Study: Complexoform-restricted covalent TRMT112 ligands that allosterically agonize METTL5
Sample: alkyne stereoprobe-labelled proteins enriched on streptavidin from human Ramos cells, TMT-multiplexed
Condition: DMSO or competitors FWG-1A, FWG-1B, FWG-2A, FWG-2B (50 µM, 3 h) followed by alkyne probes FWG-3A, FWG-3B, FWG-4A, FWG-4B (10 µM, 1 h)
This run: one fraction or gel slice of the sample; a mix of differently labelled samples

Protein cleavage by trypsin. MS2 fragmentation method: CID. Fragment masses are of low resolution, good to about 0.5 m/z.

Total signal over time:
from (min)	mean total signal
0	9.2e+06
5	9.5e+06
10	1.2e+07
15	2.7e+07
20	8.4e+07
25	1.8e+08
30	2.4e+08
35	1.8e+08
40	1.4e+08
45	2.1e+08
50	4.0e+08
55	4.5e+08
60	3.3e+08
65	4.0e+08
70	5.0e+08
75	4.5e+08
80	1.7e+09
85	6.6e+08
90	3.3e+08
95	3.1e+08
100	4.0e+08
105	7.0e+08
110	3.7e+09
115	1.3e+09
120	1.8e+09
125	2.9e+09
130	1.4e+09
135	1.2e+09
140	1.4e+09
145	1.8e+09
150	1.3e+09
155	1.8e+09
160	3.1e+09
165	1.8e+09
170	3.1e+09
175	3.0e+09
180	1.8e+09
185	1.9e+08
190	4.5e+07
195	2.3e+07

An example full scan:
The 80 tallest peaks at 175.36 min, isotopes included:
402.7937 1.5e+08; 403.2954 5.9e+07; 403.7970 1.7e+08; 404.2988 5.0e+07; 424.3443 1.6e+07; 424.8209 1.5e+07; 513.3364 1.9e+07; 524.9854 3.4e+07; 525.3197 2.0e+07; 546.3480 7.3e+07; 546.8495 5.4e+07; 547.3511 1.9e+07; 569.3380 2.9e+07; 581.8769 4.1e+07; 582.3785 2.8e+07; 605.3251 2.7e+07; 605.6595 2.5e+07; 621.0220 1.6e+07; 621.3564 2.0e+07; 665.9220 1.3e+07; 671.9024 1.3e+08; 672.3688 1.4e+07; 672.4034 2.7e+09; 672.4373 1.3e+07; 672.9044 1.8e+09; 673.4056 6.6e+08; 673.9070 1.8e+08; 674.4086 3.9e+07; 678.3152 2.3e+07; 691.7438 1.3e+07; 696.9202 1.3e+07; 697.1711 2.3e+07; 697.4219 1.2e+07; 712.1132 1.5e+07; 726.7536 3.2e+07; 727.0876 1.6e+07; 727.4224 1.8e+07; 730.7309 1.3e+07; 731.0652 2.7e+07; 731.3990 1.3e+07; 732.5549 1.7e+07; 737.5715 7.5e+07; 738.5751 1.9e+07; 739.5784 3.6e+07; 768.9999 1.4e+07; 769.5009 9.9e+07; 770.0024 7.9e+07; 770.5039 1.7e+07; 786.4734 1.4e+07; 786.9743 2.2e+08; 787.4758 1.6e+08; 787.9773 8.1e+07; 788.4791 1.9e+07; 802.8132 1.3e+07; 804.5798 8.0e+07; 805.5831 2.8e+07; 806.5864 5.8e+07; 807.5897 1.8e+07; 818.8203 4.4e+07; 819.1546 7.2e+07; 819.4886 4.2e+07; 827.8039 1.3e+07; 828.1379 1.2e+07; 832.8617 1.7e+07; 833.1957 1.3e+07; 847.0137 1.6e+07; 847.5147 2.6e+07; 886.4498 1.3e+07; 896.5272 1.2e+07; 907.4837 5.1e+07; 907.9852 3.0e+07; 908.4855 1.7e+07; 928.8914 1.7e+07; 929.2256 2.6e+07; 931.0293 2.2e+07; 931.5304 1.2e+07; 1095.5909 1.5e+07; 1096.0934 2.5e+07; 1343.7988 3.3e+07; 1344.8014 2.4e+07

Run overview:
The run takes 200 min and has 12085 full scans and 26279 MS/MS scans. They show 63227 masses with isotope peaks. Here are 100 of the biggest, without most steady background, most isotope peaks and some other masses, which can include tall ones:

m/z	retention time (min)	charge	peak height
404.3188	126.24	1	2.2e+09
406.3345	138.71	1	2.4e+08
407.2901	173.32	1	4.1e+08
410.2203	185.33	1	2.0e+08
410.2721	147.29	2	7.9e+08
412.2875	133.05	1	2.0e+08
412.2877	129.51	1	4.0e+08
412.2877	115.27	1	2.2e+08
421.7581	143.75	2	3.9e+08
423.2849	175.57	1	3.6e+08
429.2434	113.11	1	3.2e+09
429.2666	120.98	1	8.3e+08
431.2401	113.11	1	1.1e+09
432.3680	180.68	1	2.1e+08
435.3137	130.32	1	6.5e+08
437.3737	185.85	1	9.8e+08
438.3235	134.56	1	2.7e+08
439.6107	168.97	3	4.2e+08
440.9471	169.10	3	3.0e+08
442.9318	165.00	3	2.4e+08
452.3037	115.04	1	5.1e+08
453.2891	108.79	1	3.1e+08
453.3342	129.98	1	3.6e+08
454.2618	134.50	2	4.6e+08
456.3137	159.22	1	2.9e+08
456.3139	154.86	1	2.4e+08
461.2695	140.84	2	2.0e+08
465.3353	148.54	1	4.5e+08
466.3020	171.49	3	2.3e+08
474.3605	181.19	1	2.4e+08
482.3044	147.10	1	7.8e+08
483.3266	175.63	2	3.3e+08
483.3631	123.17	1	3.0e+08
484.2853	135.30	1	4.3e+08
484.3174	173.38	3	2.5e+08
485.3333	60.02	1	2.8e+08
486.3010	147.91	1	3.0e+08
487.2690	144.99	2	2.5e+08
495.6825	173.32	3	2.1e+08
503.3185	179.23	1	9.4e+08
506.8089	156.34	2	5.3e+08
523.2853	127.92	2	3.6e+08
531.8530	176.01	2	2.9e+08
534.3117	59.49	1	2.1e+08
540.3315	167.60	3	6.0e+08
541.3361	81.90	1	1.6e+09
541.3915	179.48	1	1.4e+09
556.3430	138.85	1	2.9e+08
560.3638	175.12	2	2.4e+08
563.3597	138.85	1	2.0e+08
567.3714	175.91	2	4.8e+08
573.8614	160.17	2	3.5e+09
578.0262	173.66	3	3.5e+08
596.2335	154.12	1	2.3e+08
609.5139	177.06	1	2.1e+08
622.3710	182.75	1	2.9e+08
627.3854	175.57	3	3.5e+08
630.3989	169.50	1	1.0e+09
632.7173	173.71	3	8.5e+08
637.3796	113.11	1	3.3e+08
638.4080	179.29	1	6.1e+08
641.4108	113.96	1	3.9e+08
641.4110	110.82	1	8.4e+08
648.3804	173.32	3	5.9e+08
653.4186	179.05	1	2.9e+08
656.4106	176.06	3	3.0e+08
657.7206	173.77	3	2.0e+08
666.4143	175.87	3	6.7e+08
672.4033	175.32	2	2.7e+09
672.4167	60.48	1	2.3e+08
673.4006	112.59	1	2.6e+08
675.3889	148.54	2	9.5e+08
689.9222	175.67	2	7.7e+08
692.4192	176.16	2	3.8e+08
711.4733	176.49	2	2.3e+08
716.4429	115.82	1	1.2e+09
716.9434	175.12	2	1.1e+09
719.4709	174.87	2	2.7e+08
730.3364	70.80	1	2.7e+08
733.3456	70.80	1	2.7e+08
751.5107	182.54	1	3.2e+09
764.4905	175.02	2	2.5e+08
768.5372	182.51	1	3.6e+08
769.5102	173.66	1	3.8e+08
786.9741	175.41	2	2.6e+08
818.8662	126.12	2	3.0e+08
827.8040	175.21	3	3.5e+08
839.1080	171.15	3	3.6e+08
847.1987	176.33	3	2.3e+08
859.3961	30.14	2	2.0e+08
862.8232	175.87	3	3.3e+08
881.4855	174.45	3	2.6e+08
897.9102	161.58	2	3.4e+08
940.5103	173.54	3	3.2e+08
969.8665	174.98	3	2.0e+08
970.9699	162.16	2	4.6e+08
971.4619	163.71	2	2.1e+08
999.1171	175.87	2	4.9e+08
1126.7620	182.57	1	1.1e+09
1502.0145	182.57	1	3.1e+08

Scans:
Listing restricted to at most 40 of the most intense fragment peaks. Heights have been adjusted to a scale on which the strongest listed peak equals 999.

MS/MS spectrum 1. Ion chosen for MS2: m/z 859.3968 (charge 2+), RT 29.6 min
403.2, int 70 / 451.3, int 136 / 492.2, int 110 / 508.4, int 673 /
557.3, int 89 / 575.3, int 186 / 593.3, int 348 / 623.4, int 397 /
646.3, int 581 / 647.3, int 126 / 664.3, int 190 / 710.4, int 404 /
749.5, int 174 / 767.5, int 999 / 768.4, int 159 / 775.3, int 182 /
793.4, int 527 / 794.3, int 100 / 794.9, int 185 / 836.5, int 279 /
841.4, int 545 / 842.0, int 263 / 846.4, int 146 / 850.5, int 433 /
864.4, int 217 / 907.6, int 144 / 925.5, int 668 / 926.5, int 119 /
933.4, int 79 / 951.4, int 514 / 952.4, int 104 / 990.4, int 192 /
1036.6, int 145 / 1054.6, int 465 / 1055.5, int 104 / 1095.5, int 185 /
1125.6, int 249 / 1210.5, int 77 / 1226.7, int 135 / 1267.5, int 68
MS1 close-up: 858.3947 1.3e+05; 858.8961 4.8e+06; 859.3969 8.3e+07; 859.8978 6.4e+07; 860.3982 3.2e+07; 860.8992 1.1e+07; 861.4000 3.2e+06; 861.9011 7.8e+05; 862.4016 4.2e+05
Sequence: [Acetyl]-SGSM[Oxidation]ATAEASGSDGK[TMTpro]
Assignment confidence: secure, 99%
Peak identities:
403.2, int 70 b4-H2O / 451.3, int 136 y1 / 492.2, int 110 b5 / 508.4, int 673 y2 /
557.3, int 89 unassigned / 575.3, int 186 b6-H2O / 593.3, int 348 b6 / 623.4, int 397 y3 /
646.3, int 581 b7-H2O / 647.3, int 126 b7-H2O M+1 / 664.3, int 190 b7 / 710.4, int 404 y4 /
749.5, int 174 y5-H2O / 767.5, int 999 y5 / 768.4, int 159 y5 M+1 / 775.3, int 182 b8-H2O /
793.4, int 527 b8 / 794.3, int 100 b8 M+1 / 794.9, int 185 y14++ / 836.5, int 279 y6-H2O /
841.4, int 545 unassigned / 842.0, int 263 unassigned / 846.4, int 146 b9-H2O / 850.5, int 433 precursor-H2O++ /
864.4, int 217 b9 / 907.6, int 144 y7-H2O / 925.5, int 668 y7 / 926.5, int 119 y7 M+1 /
933.4, int 79 b10-H2O / 951.4, int 514 b10 / 952.4, int 104 b10 M+1 / 990.4, int 192 b11-H2O /
1036.6, int 145 y8-H2O / 1054.6, int 465 y8 / 1055.5, int 104 y8 M+1 / 1095.5, int 185 b12 /
1125.6, int 249 y9 / 1210.5, int 77 b13 / 1226.7, int 135 y10 / 1267.5, int 68 b14

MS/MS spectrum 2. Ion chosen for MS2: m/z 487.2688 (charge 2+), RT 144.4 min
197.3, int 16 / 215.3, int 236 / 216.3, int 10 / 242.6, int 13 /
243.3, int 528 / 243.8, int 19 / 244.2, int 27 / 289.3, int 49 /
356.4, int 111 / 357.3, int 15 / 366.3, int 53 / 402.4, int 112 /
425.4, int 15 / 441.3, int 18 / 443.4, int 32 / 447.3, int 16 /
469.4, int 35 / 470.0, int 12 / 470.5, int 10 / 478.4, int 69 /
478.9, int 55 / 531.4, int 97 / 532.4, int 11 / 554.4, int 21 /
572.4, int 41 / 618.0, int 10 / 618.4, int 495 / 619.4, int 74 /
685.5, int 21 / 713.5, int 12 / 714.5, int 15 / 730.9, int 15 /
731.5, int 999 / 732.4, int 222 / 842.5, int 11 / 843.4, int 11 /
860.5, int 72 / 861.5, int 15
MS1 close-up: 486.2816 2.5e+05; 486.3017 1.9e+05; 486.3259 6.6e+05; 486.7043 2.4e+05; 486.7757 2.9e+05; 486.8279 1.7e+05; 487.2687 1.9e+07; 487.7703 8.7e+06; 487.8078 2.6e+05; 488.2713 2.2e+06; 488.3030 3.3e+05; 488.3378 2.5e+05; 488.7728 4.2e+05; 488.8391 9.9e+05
Sequence: IEISELNR
Assignment confidence: secure, 99%
Peak identities:
197.3, int 16 unassigned / 215.3, int 236 a2 / 216.3, int 10 unassigned / 242.6, int 13 unassigned /
243.3, int 528 b2 / 243.8, int 19 unassigned / 244.2, int 27 unassigned / 289.3, int 49 y2 /
356.4, int 111 b3 / 357.3, int 15 b3 M+1 / 366.3, int 53 y6++ / 402.4, int 112 y3 /
425.4, int 15 unassigned / 441.3, int 18 unassigned / 443.4, int 32 b4 / 447.3, int 16 unassigned /
469.4, int 35 unassigned / 470.0, int 12 unassigned / 470.5, int 10 unassigned / 478.4, int 69 precursor-H2O++ /
478.9, int 55 unassigned / 531.4, int 97 y4 / 532.4, int 11 y4 M+1 / 554.4, int 21 b5-H2O /
572.4, int 41 b5 / 618.0, int 10 unassigned / 618.4, int 495 y5 / 619.4, int 74 y5 M+1 /
685.5, int 21 b6 / 713.5, int 12 unassigned / 714.5, int 15 unassigned / 730.9, int 15 unassigned /
731.5, int 999 y6 / 732.4, int 222 y6 M+1 / 842.5, int 11 unassigned / 843.4, int 11 unassigned /
860.5, int 72 y7 / 861.5, int 15 y7 M+1

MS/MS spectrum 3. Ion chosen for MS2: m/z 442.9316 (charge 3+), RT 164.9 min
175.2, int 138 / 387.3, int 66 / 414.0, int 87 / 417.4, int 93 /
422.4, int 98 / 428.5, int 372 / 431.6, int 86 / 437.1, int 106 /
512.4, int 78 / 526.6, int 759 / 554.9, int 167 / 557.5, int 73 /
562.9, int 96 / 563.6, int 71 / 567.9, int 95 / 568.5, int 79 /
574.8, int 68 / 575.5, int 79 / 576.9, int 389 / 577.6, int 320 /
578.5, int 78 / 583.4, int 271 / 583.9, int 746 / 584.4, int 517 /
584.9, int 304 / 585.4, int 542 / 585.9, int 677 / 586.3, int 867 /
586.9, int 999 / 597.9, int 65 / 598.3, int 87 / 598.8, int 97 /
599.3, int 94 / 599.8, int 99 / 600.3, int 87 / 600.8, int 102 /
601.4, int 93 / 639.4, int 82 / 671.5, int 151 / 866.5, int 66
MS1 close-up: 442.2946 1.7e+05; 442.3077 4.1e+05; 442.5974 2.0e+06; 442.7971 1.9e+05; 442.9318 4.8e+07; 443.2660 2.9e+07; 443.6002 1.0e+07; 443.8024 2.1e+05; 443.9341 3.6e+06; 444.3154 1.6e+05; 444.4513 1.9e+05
Sequence: [TMTpro]-RLNISYTR
Assignment confidence: secure, 98%
Peak identities:
175.2, int 138 y1 / 387.3, int 66 unassigned / 414.0, int 87 unassigned / 417.4, int 93 unassigned /
422.4, int 98 unassigned / 428.5, int 372 unassigned / 431.6, int 86 unassigned / 437.1, int 106 precursor-H2O+++ /
512.4, int 78 unassigned / 526.6, int 759 b6++ / 554.9, int 167 unassigned / 557.5, int 73 b2-NH3 /
562.9, int 96 unassigned / 563.6, int 71 unassigned / 567.9, int 95 b7-H2O++ / 568.5, int 79 unassigned /
574.8, int 68 unassigned / 575.5, int 79 unassigned / 576.9, int 389 b7++ / 577.6, int 320 unassigned /
578.5, int 78 unassigned / 583.4, int 271 unassigned / 583.9, int 746 unassigned / 584.4, int 517 unassigned /
584.9, int 304 unassigned / 585.4, int 542 unassigned / 585.9, int 677 unassigned / 586.3, int 867 unassigned /
586.9, int 999 unassigned / 597.9, int 65 unassigned / 598.3, int 87 unassigned / 598.8, int 97 unassigned /
599.3, int 94 unassigned / 599.8, int 99 unassigned / 600.3, int 87 unassigned / 600.8, int 102 unassigned /
601.4, int 93 unassigned / 639.4, int 82 y5 / 671.5, int 151 b3-NH3 / 866.5, int 66 y7

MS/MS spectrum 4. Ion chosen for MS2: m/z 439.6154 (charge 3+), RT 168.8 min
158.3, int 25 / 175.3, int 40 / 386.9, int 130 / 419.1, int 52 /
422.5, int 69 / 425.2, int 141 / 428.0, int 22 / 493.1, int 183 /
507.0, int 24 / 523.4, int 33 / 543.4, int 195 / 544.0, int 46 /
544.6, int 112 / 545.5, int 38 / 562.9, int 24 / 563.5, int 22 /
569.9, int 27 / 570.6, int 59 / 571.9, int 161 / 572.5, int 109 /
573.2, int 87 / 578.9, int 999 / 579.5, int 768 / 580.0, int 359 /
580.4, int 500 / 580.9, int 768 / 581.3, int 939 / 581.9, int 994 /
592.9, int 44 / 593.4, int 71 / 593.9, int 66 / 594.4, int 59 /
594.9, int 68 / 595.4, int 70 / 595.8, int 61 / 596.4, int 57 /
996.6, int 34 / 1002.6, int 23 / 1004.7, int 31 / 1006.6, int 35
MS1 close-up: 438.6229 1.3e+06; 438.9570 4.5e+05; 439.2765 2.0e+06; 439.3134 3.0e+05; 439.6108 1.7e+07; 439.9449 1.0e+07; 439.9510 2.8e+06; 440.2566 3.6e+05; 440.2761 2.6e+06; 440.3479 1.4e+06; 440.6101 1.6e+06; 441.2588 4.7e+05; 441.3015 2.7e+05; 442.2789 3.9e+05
Sequence: [TMTpro]-RVTIASLPR
Assignment confidence: uncertain, 50%
Peak identities:
158.3, int 25 unassigned / 175.3, int 40 y1 / 386.9, int 130 unassigned / 419.1, int 52 unassigned /
422.5, int 69 unassigned / 425.2, int 141 unassigned / 428.0, int 22 unassigned / 493.1, int 183 unassigned /
507.0, int 24 unassigned / 523.4, int 33 b7++ / 543.4, int 195 y5 or b2-NH3 / 544.0, int 46 unassigned /
544.6, int 112 unassigned / 545.5, int 38 unassigned / 562.9, int 24 b8-H2O++ / 563.5, int 22 unassigned /
569.9, int 27 unassigned / 570.6, int 59 unassigned / 571.9, int 161 b8++ / 572.5, int 109 unassigned /
573.2, int 87 unassigned / 578.9, int 999 unassigned / 579.5, int 768 unassigned / 580.0, int 359 unassigned /
580.4, int 500 unassigned / 580.9, int 768 unassigned / 581.3, int 939 unassigned / 581.9, int 994 unassigned /
592.9, int 44 unassigned / 593.4, int 71 unassigned / 593.9, int 66 unassigned / 594.4, int 59 unassigned /
594.9, int 68 unassigned / 595.4, int 70 unassigned / 595.8, int 61 unassigned / 596.4, int 57 unassigned /
996.6, int 34 unassigned / 1002.6, int 23 unassigned / 1004.7, int 31 unassigned / 1006.6, int 35 unassigned

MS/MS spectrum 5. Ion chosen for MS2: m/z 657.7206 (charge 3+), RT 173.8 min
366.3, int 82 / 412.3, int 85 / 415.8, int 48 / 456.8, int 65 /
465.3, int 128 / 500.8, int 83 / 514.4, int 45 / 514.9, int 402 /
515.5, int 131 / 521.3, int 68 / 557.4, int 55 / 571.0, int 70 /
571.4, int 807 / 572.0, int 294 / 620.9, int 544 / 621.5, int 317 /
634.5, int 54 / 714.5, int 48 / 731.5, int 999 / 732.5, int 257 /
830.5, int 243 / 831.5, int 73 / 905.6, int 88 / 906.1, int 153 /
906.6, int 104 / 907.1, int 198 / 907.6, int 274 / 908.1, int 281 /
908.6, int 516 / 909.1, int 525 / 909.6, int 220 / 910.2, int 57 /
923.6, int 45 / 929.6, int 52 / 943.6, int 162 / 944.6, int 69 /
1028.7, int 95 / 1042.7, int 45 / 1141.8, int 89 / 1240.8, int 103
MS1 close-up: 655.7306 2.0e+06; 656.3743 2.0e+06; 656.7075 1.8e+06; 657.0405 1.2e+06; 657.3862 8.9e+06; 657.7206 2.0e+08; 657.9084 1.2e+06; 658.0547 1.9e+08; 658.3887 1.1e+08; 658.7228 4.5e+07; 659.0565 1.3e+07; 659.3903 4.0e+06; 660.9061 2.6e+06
Sequence: [TMTpro]-ARPASAAVLVPLC[Carbamidomethyl]SVR
Assignment confidence: probable, 90%
Peak identities:
366.3, int 82 y6++ / 412.3, int 85 unassigned / 415.8, int 48 y7++ / 456.8, int 65 unassigned /
465.3, int 128 b7++ / 500.8, int 83 unassigned / 514.4, int 45 b2-H2O / 514.9, int 402 b8++ /
515.5, int 131 unassigned / 521.3, int 68 y4 / 557.4, int 55 y10++ / 571.0, int 70 unassigned /
571.4, int 807 b9++ / 572.0, int 294 unassigned / 620.9, int 544 b10++ / 621.5, int 317 unassigned /
634.5, int 54 y5 / 714.5, int 48 y6-NH3 / 731.5, int 999 y6 / 732.5, int 257 y6 M+1 /
830.5, int 243 y7 / 831.5, int 73 y7 M+1 / 905.6, int 88 unassigned / 906.1, int 153 unassigned /
906.6, int 104 unassigned / 907.1, int 198 unassigned / 907.6, int 274 unassigned / 908.1, int 281 unassigned /
908.6, int 516 unassigned / 909.1, int 525 unassigned / 909.6, int 220 unassigned / 910.2, int 57 unassigned /
923.6, int 45 unassigned / 929.6, int 52 b7 / 943.6, int 162 y8 / 944.6, int 69 y8 M+1 /
1028.7, int 95 b8 / 1042.7, int 45 y9 / 1141.8, int 89 b9 / 1240.8, int 103 b10

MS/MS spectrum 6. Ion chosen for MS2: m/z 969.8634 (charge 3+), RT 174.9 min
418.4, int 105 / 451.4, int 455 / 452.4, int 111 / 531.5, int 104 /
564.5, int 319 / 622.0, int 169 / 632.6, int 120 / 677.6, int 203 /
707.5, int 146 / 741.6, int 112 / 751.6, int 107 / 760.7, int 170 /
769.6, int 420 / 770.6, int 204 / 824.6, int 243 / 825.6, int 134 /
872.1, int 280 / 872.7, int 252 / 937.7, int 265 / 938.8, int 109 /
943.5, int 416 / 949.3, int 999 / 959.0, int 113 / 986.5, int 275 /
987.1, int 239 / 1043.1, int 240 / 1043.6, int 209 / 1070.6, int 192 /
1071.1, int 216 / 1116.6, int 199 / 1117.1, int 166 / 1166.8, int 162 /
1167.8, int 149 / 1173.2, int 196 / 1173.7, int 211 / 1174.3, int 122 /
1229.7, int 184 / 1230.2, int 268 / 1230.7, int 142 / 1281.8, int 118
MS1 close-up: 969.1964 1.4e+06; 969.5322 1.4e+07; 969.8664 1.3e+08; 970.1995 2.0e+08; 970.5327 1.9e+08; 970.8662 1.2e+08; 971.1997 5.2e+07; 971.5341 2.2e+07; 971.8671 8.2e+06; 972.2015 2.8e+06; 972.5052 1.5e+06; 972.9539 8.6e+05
Sequence: [TMTpro]-IITHPNFNGNTLDNDIM[Oxidation]LIK[TMTpro]
Assignment confidence: secure, 99%
Peak identities:
418.4, int 105 b1 / 451.4, int 455 y1 / 452.4, int 111 y1 M+1 / 531.5, int 104 b2 /
564.5, int 319 y2 / 622.0, int 169 unassigned / 632.6, int 120 b3 / 677.6, int 203 y3 /
707.5, int 146 unassigned / 741.6, int 112 a4 / 751.6, int 107 b4-H2O / 760.7, int 170 unassigned /
769.6, int 420 b4 / 770.6, int 204 b4 M+1 / 824.6, int 243 y4 / 825.6, int 134 y4 M+1 /
872.1, int 280 unassigned / 872.7, int 252 unassigned / 937.7, int 265 y5 / 938.8, int 109 y5 M+1 /
943.5, int 416 unassigned / 949.3, int 999 unassigned / 959.0, int 113 unassigned / 986.5, int 275 unassigned /
987.1, int 239 unassigned / 1043.1, int 240 unassigned / 1043.6, int 209 unassigned / 1070.6, int 192 unassigned /
1071.1, int 216 unassigned / 1116.6, int 199 unassigned / 1117.1, int 166 unassigned / 1166.8, int 162 y7 /
1167.8, int 149 y7 M+1 / 1173.2, int 196 unassigned / 1173.7, int 211 unassigned / 1174.3, int 122 unassigned /
1229.7, int 184 unassigned / 1230.2, int 268 unassigned / 1230.7, int 142 unassigned / 1281.8, int 118 y8

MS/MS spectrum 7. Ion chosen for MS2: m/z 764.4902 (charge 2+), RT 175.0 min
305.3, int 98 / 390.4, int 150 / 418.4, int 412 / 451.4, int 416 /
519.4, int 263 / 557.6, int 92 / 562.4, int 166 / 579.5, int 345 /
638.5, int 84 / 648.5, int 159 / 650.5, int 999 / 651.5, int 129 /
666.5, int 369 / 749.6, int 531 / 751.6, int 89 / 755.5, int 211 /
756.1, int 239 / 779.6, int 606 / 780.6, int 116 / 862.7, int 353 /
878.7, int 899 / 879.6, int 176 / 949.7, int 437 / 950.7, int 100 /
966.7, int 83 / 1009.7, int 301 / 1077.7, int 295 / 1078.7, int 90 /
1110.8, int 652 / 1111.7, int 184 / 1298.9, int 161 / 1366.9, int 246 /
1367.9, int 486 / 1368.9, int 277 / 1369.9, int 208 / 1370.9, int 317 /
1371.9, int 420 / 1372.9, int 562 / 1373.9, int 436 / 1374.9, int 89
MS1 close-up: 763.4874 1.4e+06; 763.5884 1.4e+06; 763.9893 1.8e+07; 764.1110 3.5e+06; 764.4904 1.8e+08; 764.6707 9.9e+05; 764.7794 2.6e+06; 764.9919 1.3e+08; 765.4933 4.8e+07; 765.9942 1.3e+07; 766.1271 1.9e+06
Sequence: [TMTpro]-LTFLVAQK[TMTpro]
Assignment confidence: secure, 99%
Peak identities:
305.3, int 98 unassigned / 390.4, int 150 a1 / 418.4, int 412 b1 / 451.4, int 416 y1 /
519.4, int 263 b2 / 557.6, int 92 unassigned / 562.4, int 166 y2-NH3 / 579.5, int 345 y2 /
638.5, int 84 a3 / 648.5, int 159 b3-H2O / 650.5, int 999 y3 / 651.5, int 129 y3 M+1 /
666.5, int 369 b3 / 749.6, int 531 y4 / 751.6, int 89 a4 / 755.5, int 211 precursor-H2O++ /
756.1, int 239 unassigned / 779.6, int 606 b4 / 780.6, int 116 b4 M+1 / 862.7, int 353 y5 /
878.7, int 899 b5 / 879.6, int 176 b5 M+1 / 949.7, int 437 b6 / 950.7, int 100 b6 M+1 /
966.7, int 83 unassigned / 1009.7, int 301 y6 / 1077.7, int 295 b7 / 1078.7, int 90 b7 M+1 /
1110.8, int 652 y7 / 1111.7, int 184 y7 M+1 / 1298.9, int 161 unassigned / 1366.9, int 246 unassigned /
1367.9, int 486 unassigned / 1368.9, int 277 unassigned / 1369.9, int 208 unassigned / 1370.9, int 317 unassigned /
1371.9, int 420 unassigned / 1372.9, int 562 unassigned / 1373.9, int 436 unassigned / 1374.9, int 89 unassigned

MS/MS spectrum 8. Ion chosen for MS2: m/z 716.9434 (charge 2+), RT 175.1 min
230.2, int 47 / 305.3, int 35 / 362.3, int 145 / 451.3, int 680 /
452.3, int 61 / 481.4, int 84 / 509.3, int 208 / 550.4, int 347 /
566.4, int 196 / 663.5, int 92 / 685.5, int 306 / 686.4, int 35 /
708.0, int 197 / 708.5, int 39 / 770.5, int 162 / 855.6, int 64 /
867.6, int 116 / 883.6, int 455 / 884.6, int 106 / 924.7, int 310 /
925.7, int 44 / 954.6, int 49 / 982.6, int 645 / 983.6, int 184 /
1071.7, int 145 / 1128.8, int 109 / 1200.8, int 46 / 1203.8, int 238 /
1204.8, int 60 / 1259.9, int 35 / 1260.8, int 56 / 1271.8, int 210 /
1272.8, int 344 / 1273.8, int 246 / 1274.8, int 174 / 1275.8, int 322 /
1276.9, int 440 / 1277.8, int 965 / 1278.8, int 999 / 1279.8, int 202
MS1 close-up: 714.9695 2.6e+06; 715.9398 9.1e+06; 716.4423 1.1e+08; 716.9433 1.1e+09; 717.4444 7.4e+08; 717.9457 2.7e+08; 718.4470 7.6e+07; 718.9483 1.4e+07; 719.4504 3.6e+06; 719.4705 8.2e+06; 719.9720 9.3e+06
Sequence: [TMTpro]-GFGFGLVK[TMTpro]
Assignment confidence: secure, 99%
Peak identities:
230.2, int 47 unassigned / 305.3, int 35 unassigned / 362.3, int 145 b1 / 451.3, int 680 y1 /
452.3, int 61 y1 M+1 / 481.4, int 84 a2 / 509.3, int 208 b2 / 550.4, int 347 y2 /
566.4, int 196 b3 / 663.5, int 92 y3 / 685.5, int 306 unassigned / 686.4, int 35 unassigned /
708.0, int 197 precursor-H2O++ / 708.5, int 39 unassigned / 770.5, int 162 b5 / 855.6, int 64 a6 /
867.6, int 116 y5 / 883.6, int 455 b6 / 884.6, int 106 b6 M+1 / 924.7, int 310 y6 /
925.7, int 44 y6 M+1 / 954.6, int 49 a7 / 982.6, int 645 b7 / 983.6, int 184 b7 M+1 /
1071.7, int 145 y7 / 1128.8, int 109 unassigned / 1200.8, int 46 unassigned / 1203.8, int 238 unassigned /
1204.8, int 60 unassigned / 1259.9, int 35 unassigned / 1260.8, int 56 unassigned / 1271.8, int 210 unassigned /
1272.8, int 344 unassigned / 1273.8, int 246 unassigned / 1274.8, int 174 unassigned / 1275.8, int 322 unassigned /
1276.9, int 440 unassigned / 1277.8, int 965 unassigned / 1278.8, int 999 unassigned / 1279.8, int 202 unassigned

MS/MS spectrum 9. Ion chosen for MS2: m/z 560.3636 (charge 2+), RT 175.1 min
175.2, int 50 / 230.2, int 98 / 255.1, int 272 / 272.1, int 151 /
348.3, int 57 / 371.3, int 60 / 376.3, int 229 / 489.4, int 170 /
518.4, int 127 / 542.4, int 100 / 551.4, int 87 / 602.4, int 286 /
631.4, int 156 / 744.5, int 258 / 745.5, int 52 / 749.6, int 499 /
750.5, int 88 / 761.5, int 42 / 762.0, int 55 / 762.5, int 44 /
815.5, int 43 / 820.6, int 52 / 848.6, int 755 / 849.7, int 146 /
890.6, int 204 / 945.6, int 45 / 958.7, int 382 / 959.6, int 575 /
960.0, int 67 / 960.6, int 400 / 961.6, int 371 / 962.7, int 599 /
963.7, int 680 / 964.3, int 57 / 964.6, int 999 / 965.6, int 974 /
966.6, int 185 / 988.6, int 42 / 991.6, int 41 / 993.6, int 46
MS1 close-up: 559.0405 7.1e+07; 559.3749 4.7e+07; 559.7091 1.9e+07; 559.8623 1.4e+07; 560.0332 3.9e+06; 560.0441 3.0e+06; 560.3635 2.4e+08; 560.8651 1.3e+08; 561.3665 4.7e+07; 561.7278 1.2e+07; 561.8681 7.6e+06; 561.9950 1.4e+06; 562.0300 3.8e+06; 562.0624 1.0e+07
Sequence: [TMTpro]-ALLFVPR
Assignment confidence: secure, 98%
Peak identities:
175.2, int 50 y1 / 230.2, int 98 unassigned / 255.1, int 272 y2-NH3 / 272.1, int 151 y2 /
348.3, int 57 a1 / 371.3, int 60 y3 / 376.3, int 229 b1 / 489.4, int 170 b2 /
518.4, int 127 y4 / 542.4, int 100 unassigned / 551.4, int 87 precursor-H2O++ / 602.4, int 286 b3 /
631.4, int 156 y5 / 744.5, int 258 y6 / 745.5, int 52 y6 M+1 / 749.6, int 499 b4 /
750.5, int 88 b4 M+1 / 761.5, int 42 unassigned / 762.0, int 55 unassigned / 762.5, int 44 unassigned /
815.5, int 43 unassigned / 820.6, int 52 a5 / 848.6, int 755 b5 / 849.7, int 146 b5 M+1 /
890.6, int 204 unassigned / 945.6, int 45 b6 / 958.7, int 382 unassigned / 959.6, int 575 unassigned /
960.0, int 67 unassigned / 960.6, int 400 unassigned / 961.6, int 371 unassigned / 962.7, int 599 unassigned /
963.7, int 680 unassigned / 964.3, int 57 unassigned / 964.6, int 999 unassigned / 965.6, int 974 unassigned /
966.6, int 185 unassigned / 988.6, int 42 unassigned / 991.6, int 41 unassigned / 993.6, int 46 unassigned

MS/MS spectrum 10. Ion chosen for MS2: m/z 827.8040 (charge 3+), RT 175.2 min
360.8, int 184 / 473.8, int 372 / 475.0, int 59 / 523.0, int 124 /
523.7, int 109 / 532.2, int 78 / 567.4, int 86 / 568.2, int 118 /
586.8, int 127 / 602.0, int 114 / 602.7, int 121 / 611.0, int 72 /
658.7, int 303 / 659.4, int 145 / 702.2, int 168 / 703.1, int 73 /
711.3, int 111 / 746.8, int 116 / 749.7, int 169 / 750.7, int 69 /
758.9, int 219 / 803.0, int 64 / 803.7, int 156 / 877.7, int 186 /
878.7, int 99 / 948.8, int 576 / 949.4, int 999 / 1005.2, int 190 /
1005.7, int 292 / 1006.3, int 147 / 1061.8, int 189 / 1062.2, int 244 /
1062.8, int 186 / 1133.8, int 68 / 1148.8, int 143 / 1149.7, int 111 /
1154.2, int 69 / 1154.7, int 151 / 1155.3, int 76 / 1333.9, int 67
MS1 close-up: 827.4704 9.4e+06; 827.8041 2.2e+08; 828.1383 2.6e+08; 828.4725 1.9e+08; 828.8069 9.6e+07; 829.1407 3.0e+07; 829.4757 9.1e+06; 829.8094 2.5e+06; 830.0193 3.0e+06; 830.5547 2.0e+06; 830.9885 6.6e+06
Sequence: [TMTpro]-QVTITGSAASISLAQYLINAR
Assignment confidence: secure, 99%
Peak identities:
360.8, int 184 unassigned / 473.8, int 372 unassigned / 475.0, int 59 unassigned / 523.0, int 124 unassigned /
523.7, int 109 unassigned / 532.2, int 78 unassigned / 567.4, int 86 unassigned / 568.2, int 118 unassigned /
586.8, int 127 y5 / 602.0, int 114 b10-H2O++ / 602.7, int 121 unassigned / 611.0, int 72 b10++ /
658.7, int 303 b11-H2O++ / 659.4, int 145 unassigned / 702.2, int 168 unassigned / 703.1, int 73 unassigned /
711.3, int 111 b12++ / 746.8, int 116 b4 / 749.7, int 169 y6 / 750.7, int 69 y6 M+1 /
758.9, int 219 b13-H2O++ / 803.0, int 64 b14++ / 803.7, int 156 unassigned / 877.7, int 186 y7 /
878.7, int 99 y7 M+1 / 948.8, int 576 y8 / 949.4, int 999 unassigned / 1005.2, int 190 b17++ /
1005.7, int 292 unassigned / 1006.3, int 147 unassigned / 1061.8, int 189 y9 / 1062.2, int 244 unassigned /
1062.8, int 186 unassigned / 1133.8, int 68 b9 / 1148.8, int 143 y10 / 1149.7, int 111 y10 M+1 /
1154.2, int 69 b20++ / 1154.7, int 151 unassigned / 1155.3, int 76 unassigned / 1333.9, int 67 b11

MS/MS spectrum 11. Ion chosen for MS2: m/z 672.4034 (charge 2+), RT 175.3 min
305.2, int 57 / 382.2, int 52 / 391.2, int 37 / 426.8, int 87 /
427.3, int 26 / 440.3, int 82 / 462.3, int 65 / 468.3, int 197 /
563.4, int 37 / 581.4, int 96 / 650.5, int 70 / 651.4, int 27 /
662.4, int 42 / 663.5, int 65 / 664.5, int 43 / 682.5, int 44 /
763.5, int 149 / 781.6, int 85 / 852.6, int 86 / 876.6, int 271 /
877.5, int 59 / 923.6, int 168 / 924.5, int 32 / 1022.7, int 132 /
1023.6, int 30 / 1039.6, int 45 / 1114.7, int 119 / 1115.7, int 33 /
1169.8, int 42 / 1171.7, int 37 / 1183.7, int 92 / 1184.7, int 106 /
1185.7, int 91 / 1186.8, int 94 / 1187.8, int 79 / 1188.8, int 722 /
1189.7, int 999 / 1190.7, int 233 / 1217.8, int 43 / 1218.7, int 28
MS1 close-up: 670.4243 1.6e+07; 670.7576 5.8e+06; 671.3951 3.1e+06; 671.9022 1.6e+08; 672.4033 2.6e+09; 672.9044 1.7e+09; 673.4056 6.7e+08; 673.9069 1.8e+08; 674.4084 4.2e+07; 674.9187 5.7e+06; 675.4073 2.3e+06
Sequence: [TMTpro]-YLTVAAVFR
Assignment confidence: secure, 99%
Peak identities:
305.2, int 57 y2-NH3 / 382.2, int 52 y7++ / 391.2, int 37 unassigned / 426.8, int 87 unassigned /
427.3, int 26 unassigned / 440.3, int 82 a1 / 462.3, int 65 unassigned / 468.3, int 197 b1 /
563.4, int 37 unassigned / 581.4, int 96 b2 / 650.5, int 70 unassigned / 651.4, int 27 unassigned /
662.4, int 42 y6 / 663.5, int 65 precursor-H2O++ / 664.5, int 43 unassigned / 682.5, int 44 b3 /
763.5, int 149 y7 / 781.6, int 85 b4 / 852.6, int 86 b5 / 876.6, int 271 y8 /
877.5, int 59 y8 M+1 / 923.6, int 168 b6 / 924.5, int 32 b6 M+1 / 1022.7, int 132 b7 /
1023.6, int 30 b7 M+1 / 1039.6, int 45 unassigned / 1114.7, int 119 unassigned / 1115.7, int 33 unassigned /
1169.8, int 42 b8 / 1171.7, int 37 unassigned / 1183.7, int 92 unassigned / 1184.7, int 106 unassigned /
1185.7, int 91 unassigned / 1186.8, int 94 unassigned / 1187.8, int 79 unassigned / 1188.8, int 722 unassigned /
1189.7, int 999 unassigned / 1190.7, int 233 unassigned / 1217.8, int 43 unassigned / 1218.7, int 28 unassigned

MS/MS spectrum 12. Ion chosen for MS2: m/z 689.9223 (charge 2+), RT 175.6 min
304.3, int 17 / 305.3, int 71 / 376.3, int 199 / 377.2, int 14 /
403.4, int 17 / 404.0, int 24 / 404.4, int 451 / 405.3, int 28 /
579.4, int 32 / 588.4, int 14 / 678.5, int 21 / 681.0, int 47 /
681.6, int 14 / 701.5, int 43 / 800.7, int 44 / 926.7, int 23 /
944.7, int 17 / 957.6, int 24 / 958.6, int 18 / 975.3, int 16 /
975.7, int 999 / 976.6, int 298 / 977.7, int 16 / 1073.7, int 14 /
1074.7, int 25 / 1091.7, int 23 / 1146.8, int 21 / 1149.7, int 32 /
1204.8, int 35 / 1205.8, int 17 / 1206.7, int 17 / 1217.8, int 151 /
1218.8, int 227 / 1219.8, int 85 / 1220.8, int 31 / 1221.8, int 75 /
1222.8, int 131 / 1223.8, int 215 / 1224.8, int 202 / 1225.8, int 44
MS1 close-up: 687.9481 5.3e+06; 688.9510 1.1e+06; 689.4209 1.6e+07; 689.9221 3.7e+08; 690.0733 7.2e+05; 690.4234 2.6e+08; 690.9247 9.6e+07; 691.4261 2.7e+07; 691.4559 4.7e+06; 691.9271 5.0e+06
Sequence: [TMTpro]-VPSLVGSFIR
Assignment confidence: secure, 99%
Peak identities:
304.3, int 17 unassigned / 305.3, int 71 unassigned / 376.3, int 199 a1 / 377.2, int 14 unassigned /
403.4, int 17 unassigned / 404.0, int 24 unassigned / 404.4, int 451 b1 / 405.3, int 28 b1 M+1 /
579.4, int 32 y5 / 588.4, int 14 b3 / 678.5, int 21 y6 / 681.0, int 47 precursor-H2O++ /
681.6, int 14 unassigned / 701.5, int 43 b4 / 800.7, int 44 b5 / 926.7, int 23 b7-H2O /
944.7, int 17 b7 / 957.6, int 24 y9-H2O / 958.6, int 18 unassigned / 975.3, int 16 unassigned /
975.7, int 999 y9 / 976.6, int 298 y9 M+1 / 977.7, int 16 unassigned / 1073.7, int 14 b8-H2O /
1074.7, int 25 b8-NH3 / 1091.7, int 23 b8 / 1146.8, int 21 unassigned / 1149.7, int 32 unassigned /
1204.8, int 35 b9 / 1205.8, int 17 b9 M+1 / 1206.7, int 17 unassigned / 1217.8, int 151 unassigned /
1218.8, int 227 unassigned / 1219.8, int 85 unassigned / 1220.8, int 31 unassigned / 1221.8, int 75 unassigned /
1222.8, int 131 unassigned / 1223.8, int 215 unassigned / 1224.8, int 202 unassigned / 1225.8, int 44 unassigned

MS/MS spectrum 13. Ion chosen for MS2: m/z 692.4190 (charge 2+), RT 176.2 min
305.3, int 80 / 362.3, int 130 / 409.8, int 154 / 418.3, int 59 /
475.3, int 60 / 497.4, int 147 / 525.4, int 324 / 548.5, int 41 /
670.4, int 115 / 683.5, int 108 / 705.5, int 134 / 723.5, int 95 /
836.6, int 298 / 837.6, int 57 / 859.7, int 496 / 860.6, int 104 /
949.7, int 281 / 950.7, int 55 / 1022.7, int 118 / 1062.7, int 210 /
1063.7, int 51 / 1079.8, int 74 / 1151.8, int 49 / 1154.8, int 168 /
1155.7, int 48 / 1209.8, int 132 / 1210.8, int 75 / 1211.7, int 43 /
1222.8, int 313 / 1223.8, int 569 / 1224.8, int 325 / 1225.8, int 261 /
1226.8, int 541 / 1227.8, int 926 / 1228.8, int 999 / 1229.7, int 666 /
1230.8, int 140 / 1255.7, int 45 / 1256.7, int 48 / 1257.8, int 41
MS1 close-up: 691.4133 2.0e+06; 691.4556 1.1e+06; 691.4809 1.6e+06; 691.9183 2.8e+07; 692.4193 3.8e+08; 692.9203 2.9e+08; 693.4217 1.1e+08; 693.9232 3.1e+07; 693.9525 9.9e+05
Sequence: [TMTpro]-GYPTLLLFR
Assignment confidence: secure, 99%
Peak identities:
305.3, int 80 y2-NH3 / 362.3, int 130 b1 / 409.8, int 154 unassigned / 418.3, int 59 y3-NH3 /
475.3, int 60 unassigned / 497.4, int 147 a2 / 525.4, int 324 b2 / 548.5, int 41 y4 /
670.4, int 115 unassigned / 683.5, int 108 precursor-H2O++ / 705.5, int 134 b4-H2O / 723.5, int 95 b4 /
836.6, int 298 b5 / 837.6, int 57 b5 M+1 / 859.7, int 496 y7 / 860.6, int 104 y7 M+1 /
949.7, int 281 b6 / 950.7, int 55 b6 M+1 / 1022.7, int 118 y8 / 1062.7, int 210 b7 /
1063.7, int 51 b7 M+1 / 1079.8, int 74 unassigned / 1151.8, int 49 unassigned / 1154.8, int 168 unassigned /
1155.7, int 48 unassigned / 1209.8, int 132 b8 / 1210.8, int 75 b8 M+1 / 1211.7, int 43 unassigned /
1222.8, int 313 unassigned / 1223.8, int 569 unassigned / 1224.8, int 325 unassigned / 1225.8, int 261 unassigned /
1226.8, int 541 unassigned / 1227.8, int 926 unassigned / 1228.8, int 999 unassigned / 1229.7, int 666 unassigned /
1230.8, int 140 unassigned / 1255.7, int 45 unassigned / 1256.7, int 48 unassigned / 1257.8, int 41 unassigned

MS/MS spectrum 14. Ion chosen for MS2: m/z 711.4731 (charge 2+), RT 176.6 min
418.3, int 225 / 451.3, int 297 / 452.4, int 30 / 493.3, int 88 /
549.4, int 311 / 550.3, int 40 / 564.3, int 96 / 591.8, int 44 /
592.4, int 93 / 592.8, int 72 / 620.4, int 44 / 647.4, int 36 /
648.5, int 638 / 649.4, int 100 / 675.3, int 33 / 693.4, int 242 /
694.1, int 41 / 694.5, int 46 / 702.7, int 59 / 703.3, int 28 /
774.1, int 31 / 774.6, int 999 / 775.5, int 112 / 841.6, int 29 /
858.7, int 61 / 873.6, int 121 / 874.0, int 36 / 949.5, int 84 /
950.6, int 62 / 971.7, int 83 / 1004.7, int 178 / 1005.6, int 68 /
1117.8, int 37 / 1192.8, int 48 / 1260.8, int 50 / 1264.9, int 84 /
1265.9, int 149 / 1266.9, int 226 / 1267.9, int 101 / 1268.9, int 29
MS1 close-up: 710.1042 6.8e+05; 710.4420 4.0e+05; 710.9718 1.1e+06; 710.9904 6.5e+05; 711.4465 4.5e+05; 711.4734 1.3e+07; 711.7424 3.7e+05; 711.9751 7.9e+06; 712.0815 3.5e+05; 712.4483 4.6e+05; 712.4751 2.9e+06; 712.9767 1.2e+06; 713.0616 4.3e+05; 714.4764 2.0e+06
Sequence: [TMTpro]-LMVPLLK[TMTpro]
Assignment confidence: secure, 98%
Peak identities:
418.3, int 225 b1 / 451.3, int 297 y1 / 452.4, int 30 y1 M+1 / 493.3, int 88 unassigned /
549.4, int 311 b2 / 550.3, int 40 b2 M+1 / 564.3, int 96 y2 / 591.8, int 44 unassigned /
592.4, int 93 unassigned / 592.8, int 72 unassigned / 620.4, int 44 a3 / 647.4, int 36 unassigned /
648.5, int 638 b3 / 649.4, int 100 b3 M+1 / 675.3, int 33 unassigned / 693.4, int 242 unassigned /
694.1, int 41 unassigned / 694.5, int 46 unassigned / 702.7, int 59 precursor-H2O++ / 703.3, int 28 unassigned /
774.1, int 31 unassigned / 774.6, int 999 y4 / 775.5, int 112 y4 M+1 / 841.6, int 29 unassigned /
858.7, int 61 b5 / 873.6, int 121 y5 / 874.0, int 36 unassigned / 949.5, int 84 unassigned /
950.6, int 62 unassigned / 971.7, int 83 b6 / 1004.7, int 178 y6 / 1005.6, int 68 y6 M+1 /
1117.8, int 37 unassigned / 1192.8, int 48 unassigned / 1260.8, int 50 unassigned / 1264.9, int 84 unassigned /
1265.9, int 149 unassigned / 1266.9, int 226 unassigned / 1267.9, int 101 unassigned / 1268.9, int 29 unassigned

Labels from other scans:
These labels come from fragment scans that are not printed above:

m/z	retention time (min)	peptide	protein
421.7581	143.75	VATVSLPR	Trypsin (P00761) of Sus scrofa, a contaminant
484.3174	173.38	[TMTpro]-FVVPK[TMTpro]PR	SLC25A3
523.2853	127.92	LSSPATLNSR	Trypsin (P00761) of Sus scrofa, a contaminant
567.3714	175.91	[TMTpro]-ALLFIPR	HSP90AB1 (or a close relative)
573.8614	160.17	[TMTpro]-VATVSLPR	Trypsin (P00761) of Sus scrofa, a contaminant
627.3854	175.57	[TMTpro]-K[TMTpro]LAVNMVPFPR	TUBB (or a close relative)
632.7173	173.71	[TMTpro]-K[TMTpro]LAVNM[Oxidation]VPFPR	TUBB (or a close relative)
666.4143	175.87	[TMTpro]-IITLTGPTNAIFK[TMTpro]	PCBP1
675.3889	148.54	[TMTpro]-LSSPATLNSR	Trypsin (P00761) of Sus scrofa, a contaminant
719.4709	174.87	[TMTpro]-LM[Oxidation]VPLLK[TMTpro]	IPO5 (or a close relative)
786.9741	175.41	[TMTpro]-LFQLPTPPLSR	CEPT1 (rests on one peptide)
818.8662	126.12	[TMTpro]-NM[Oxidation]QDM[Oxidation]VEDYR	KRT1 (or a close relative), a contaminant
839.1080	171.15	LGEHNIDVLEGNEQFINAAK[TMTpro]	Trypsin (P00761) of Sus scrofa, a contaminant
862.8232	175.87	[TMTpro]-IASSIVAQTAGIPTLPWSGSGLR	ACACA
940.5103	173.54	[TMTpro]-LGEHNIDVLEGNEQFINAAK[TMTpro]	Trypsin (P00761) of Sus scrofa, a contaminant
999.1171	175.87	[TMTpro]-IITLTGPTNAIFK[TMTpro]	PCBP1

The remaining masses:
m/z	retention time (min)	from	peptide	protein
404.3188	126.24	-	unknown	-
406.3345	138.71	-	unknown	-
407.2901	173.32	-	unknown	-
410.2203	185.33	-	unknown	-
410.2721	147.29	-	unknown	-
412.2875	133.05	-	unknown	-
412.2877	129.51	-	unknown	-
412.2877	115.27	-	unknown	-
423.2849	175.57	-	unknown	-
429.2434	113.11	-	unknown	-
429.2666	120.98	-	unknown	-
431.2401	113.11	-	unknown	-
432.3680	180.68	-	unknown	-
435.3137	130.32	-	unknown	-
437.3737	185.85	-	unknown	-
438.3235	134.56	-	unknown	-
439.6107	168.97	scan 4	[TMTpro]-RVTIASLPR (uncertain)	IRAG2, if the peptide is right
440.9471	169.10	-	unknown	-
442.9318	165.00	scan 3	[TMTpro]-RLNISYTR	MCCC1
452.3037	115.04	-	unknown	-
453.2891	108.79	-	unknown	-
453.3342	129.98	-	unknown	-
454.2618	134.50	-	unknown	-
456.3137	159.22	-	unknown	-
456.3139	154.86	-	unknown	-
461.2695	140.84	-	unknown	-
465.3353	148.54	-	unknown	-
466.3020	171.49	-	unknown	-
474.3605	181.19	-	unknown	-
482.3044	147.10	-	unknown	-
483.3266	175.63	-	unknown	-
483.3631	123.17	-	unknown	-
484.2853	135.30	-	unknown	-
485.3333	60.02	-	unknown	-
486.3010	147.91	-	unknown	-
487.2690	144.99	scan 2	IEISELNR	KRT1 (or a close relative), a contaminant
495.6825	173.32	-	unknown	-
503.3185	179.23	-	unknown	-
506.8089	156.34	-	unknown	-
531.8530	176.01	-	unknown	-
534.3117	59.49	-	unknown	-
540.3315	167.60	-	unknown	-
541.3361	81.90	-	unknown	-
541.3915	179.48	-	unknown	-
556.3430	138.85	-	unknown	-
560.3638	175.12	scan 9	[TMTpro]-ALLFVPR	HSP90AA1 (or a close relative)
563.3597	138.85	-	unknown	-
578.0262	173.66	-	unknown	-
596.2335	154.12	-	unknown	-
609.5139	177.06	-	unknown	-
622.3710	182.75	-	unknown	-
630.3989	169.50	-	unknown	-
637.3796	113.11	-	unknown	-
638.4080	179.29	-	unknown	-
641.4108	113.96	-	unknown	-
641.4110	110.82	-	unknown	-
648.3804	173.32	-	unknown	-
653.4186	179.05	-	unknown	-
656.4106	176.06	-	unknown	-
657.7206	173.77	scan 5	[TMTpro]-ARPASAAVLVPLC[Carbamidomethyl]SVR	NUDT8
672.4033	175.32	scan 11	[TMTpro]-YLTVAAVFR	TUBB (or a close relative)
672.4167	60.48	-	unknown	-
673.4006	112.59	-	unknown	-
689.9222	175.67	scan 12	[TMTpro]-VPSLVGSFIR	GSTO1
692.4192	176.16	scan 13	[TMTpro]-GYPTLLLFR	TXNDC5
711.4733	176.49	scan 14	[TMTpro]-LMVPLLK[TMTpro]	IPO5 (or a close relative)
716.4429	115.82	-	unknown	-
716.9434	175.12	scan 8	[TMTpro]-GFGFGLVK[TMTpro]	VDAC2
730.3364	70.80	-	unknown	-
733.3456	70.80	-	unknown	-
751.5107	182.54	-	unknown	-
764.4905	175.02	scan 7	[TMTpro]-LTFLVAQK[TMTpro]	ACACA
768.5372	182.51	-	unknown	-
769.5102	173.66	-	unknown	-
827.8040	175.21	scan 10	[TMTpro]-QVTITGSAASISLAQYLINAR	PCBP1
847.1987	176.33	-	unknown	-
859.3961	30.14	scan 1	[Acetyl]-SGSM[Oxidation]ATAEASGSDGK[TMTpro]	CYB5B
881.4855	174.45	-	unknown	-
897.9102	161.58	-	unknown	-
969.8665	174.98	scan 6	[TMTpro]-IITHPNFNGNTLDNDIM[Oxidation]LIK[TMTpro]	Trypsin (P00761) of Sus scrofa, a contaminant
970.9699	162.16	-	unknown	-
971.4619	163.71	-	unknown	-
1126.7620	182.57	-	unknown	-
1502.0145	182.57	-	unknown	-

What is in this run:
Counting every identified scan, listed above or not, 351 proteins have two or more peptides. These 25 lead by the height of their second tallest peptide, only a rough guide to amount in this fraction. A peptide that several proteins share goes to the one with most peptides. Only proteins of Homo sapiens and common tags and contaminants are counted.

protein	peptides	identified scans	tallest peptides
Trypsin (P00761, Sus scrofa), a common contaminant	16	51	3.5e+09 9.5e+08 3.6e+08
Tubulin beta chain (TUBB, P07437)	19	59	2.7e+09 8.5e+08 1.8e+08
Poly(rC)-binding protein 1 (PCBP1, Q15365)	7	13	4.9e+08 3.5e+08 8.1e+06
Keratin, type II cytoskeletal 1 (KRT1, P04264), a common contaminant	23	59	3.0e+08 2.5e+08 1.7e+08
Acetyl-CoA carboxylase 1 (ACACA, Q13085)	21	25	3.3e+08 2.5e+08 1.2e+08
Importin-5 (IPO5, O00410)	14	24	2.7e+08 2.0e+08 7.9e+07
Methylcrotonoyl-CoA carboxylase subunit alpha, mitochondrial (MCCC1, Q96RQ3)	13	26	2.4e+08 1.3e+08 2.4e+07
Elongation factor 2 (EEF2, P13639)	6	16	1.4e+08 9.8e+07 3.6e+07
Streptavidin (P22629, Streptomyces avidinii), a common contaminant	6	20	1.3e+08 9.3e+07 9.2e+07
Solute carrier family 25 member 3 (SLC25A3, Q00325)	3	4	2.5e+08 8.3e+07 5.9e+06
Glutathione S-transferase omega-1 (GSTO1, P78417)	5	11	7.7e+08 7.0e+07 5.0e+06
Clathrin heavy chain 1 (CLTC, Q00610)	4	6	8.1e+07 6.8e+07 2.0e+07
Keratin, type I cytoskeletal 9 (KRT9, P35527), a common contaminant	13	22	1.3e+08 6.4e+07 9.8e+06
Kelch-like ECH-associated protein 1 (KEAP1, Q14145)	4	4	6.1e+07 5.7e+07 3.8e+06
Glutathione S-transferase P (GSTP1, P09211)	5	15	6.1e+07 5.4e+07 9.1e+06
Protein disulfide-isomerase (P4HB, P07237)	9	27	7.6e+07 5.2e+07 4.8e+07
Non-selective voltage-gated ion channel VDAC2 (VDAC2, P45880)	11	19	1.1e+09 4.9e+07 2.8e+07
Thioredoxin-related transmembrane protein 1 (TMX1, Q9H3N1)	5	10	1.7e+08 4.9e+07 4.7e+06
Mitochondrial coenzyme A diphosphatase NUDT8 (NUDT8, Q8WV74)	2	2	2.0e+08 4.9e+07
Actin, cytoplasmic 2 (ACTG1, P63261) (or a close relative)	9	11	1.6e+08 4.5e+07 1.1e+07
DNA-dependent protein kinase catalytic subunit (PRKDC, P78527)	11	17	6.0e+07 4.0e+07 3.9e+07
D-3-phosphoglycerate dehydrogenase (PHGDH, O43175)	4	6	5.2e+07 3.7e+07 6.9e+06
Poly(rC)-binding protein 2 (PCBP2, Q15366)	3	3	1.4e+08 3.7e+07 1.2e+07
Plastin-2 (LCP1, P13796)	8	28	8.1e+07 3.5e+07 2.1e+07
Polypyrimidine tract-binding protein 1 (PTBP1, P26599)	4	6	5.2e+07 3.2e+07 9.4e+06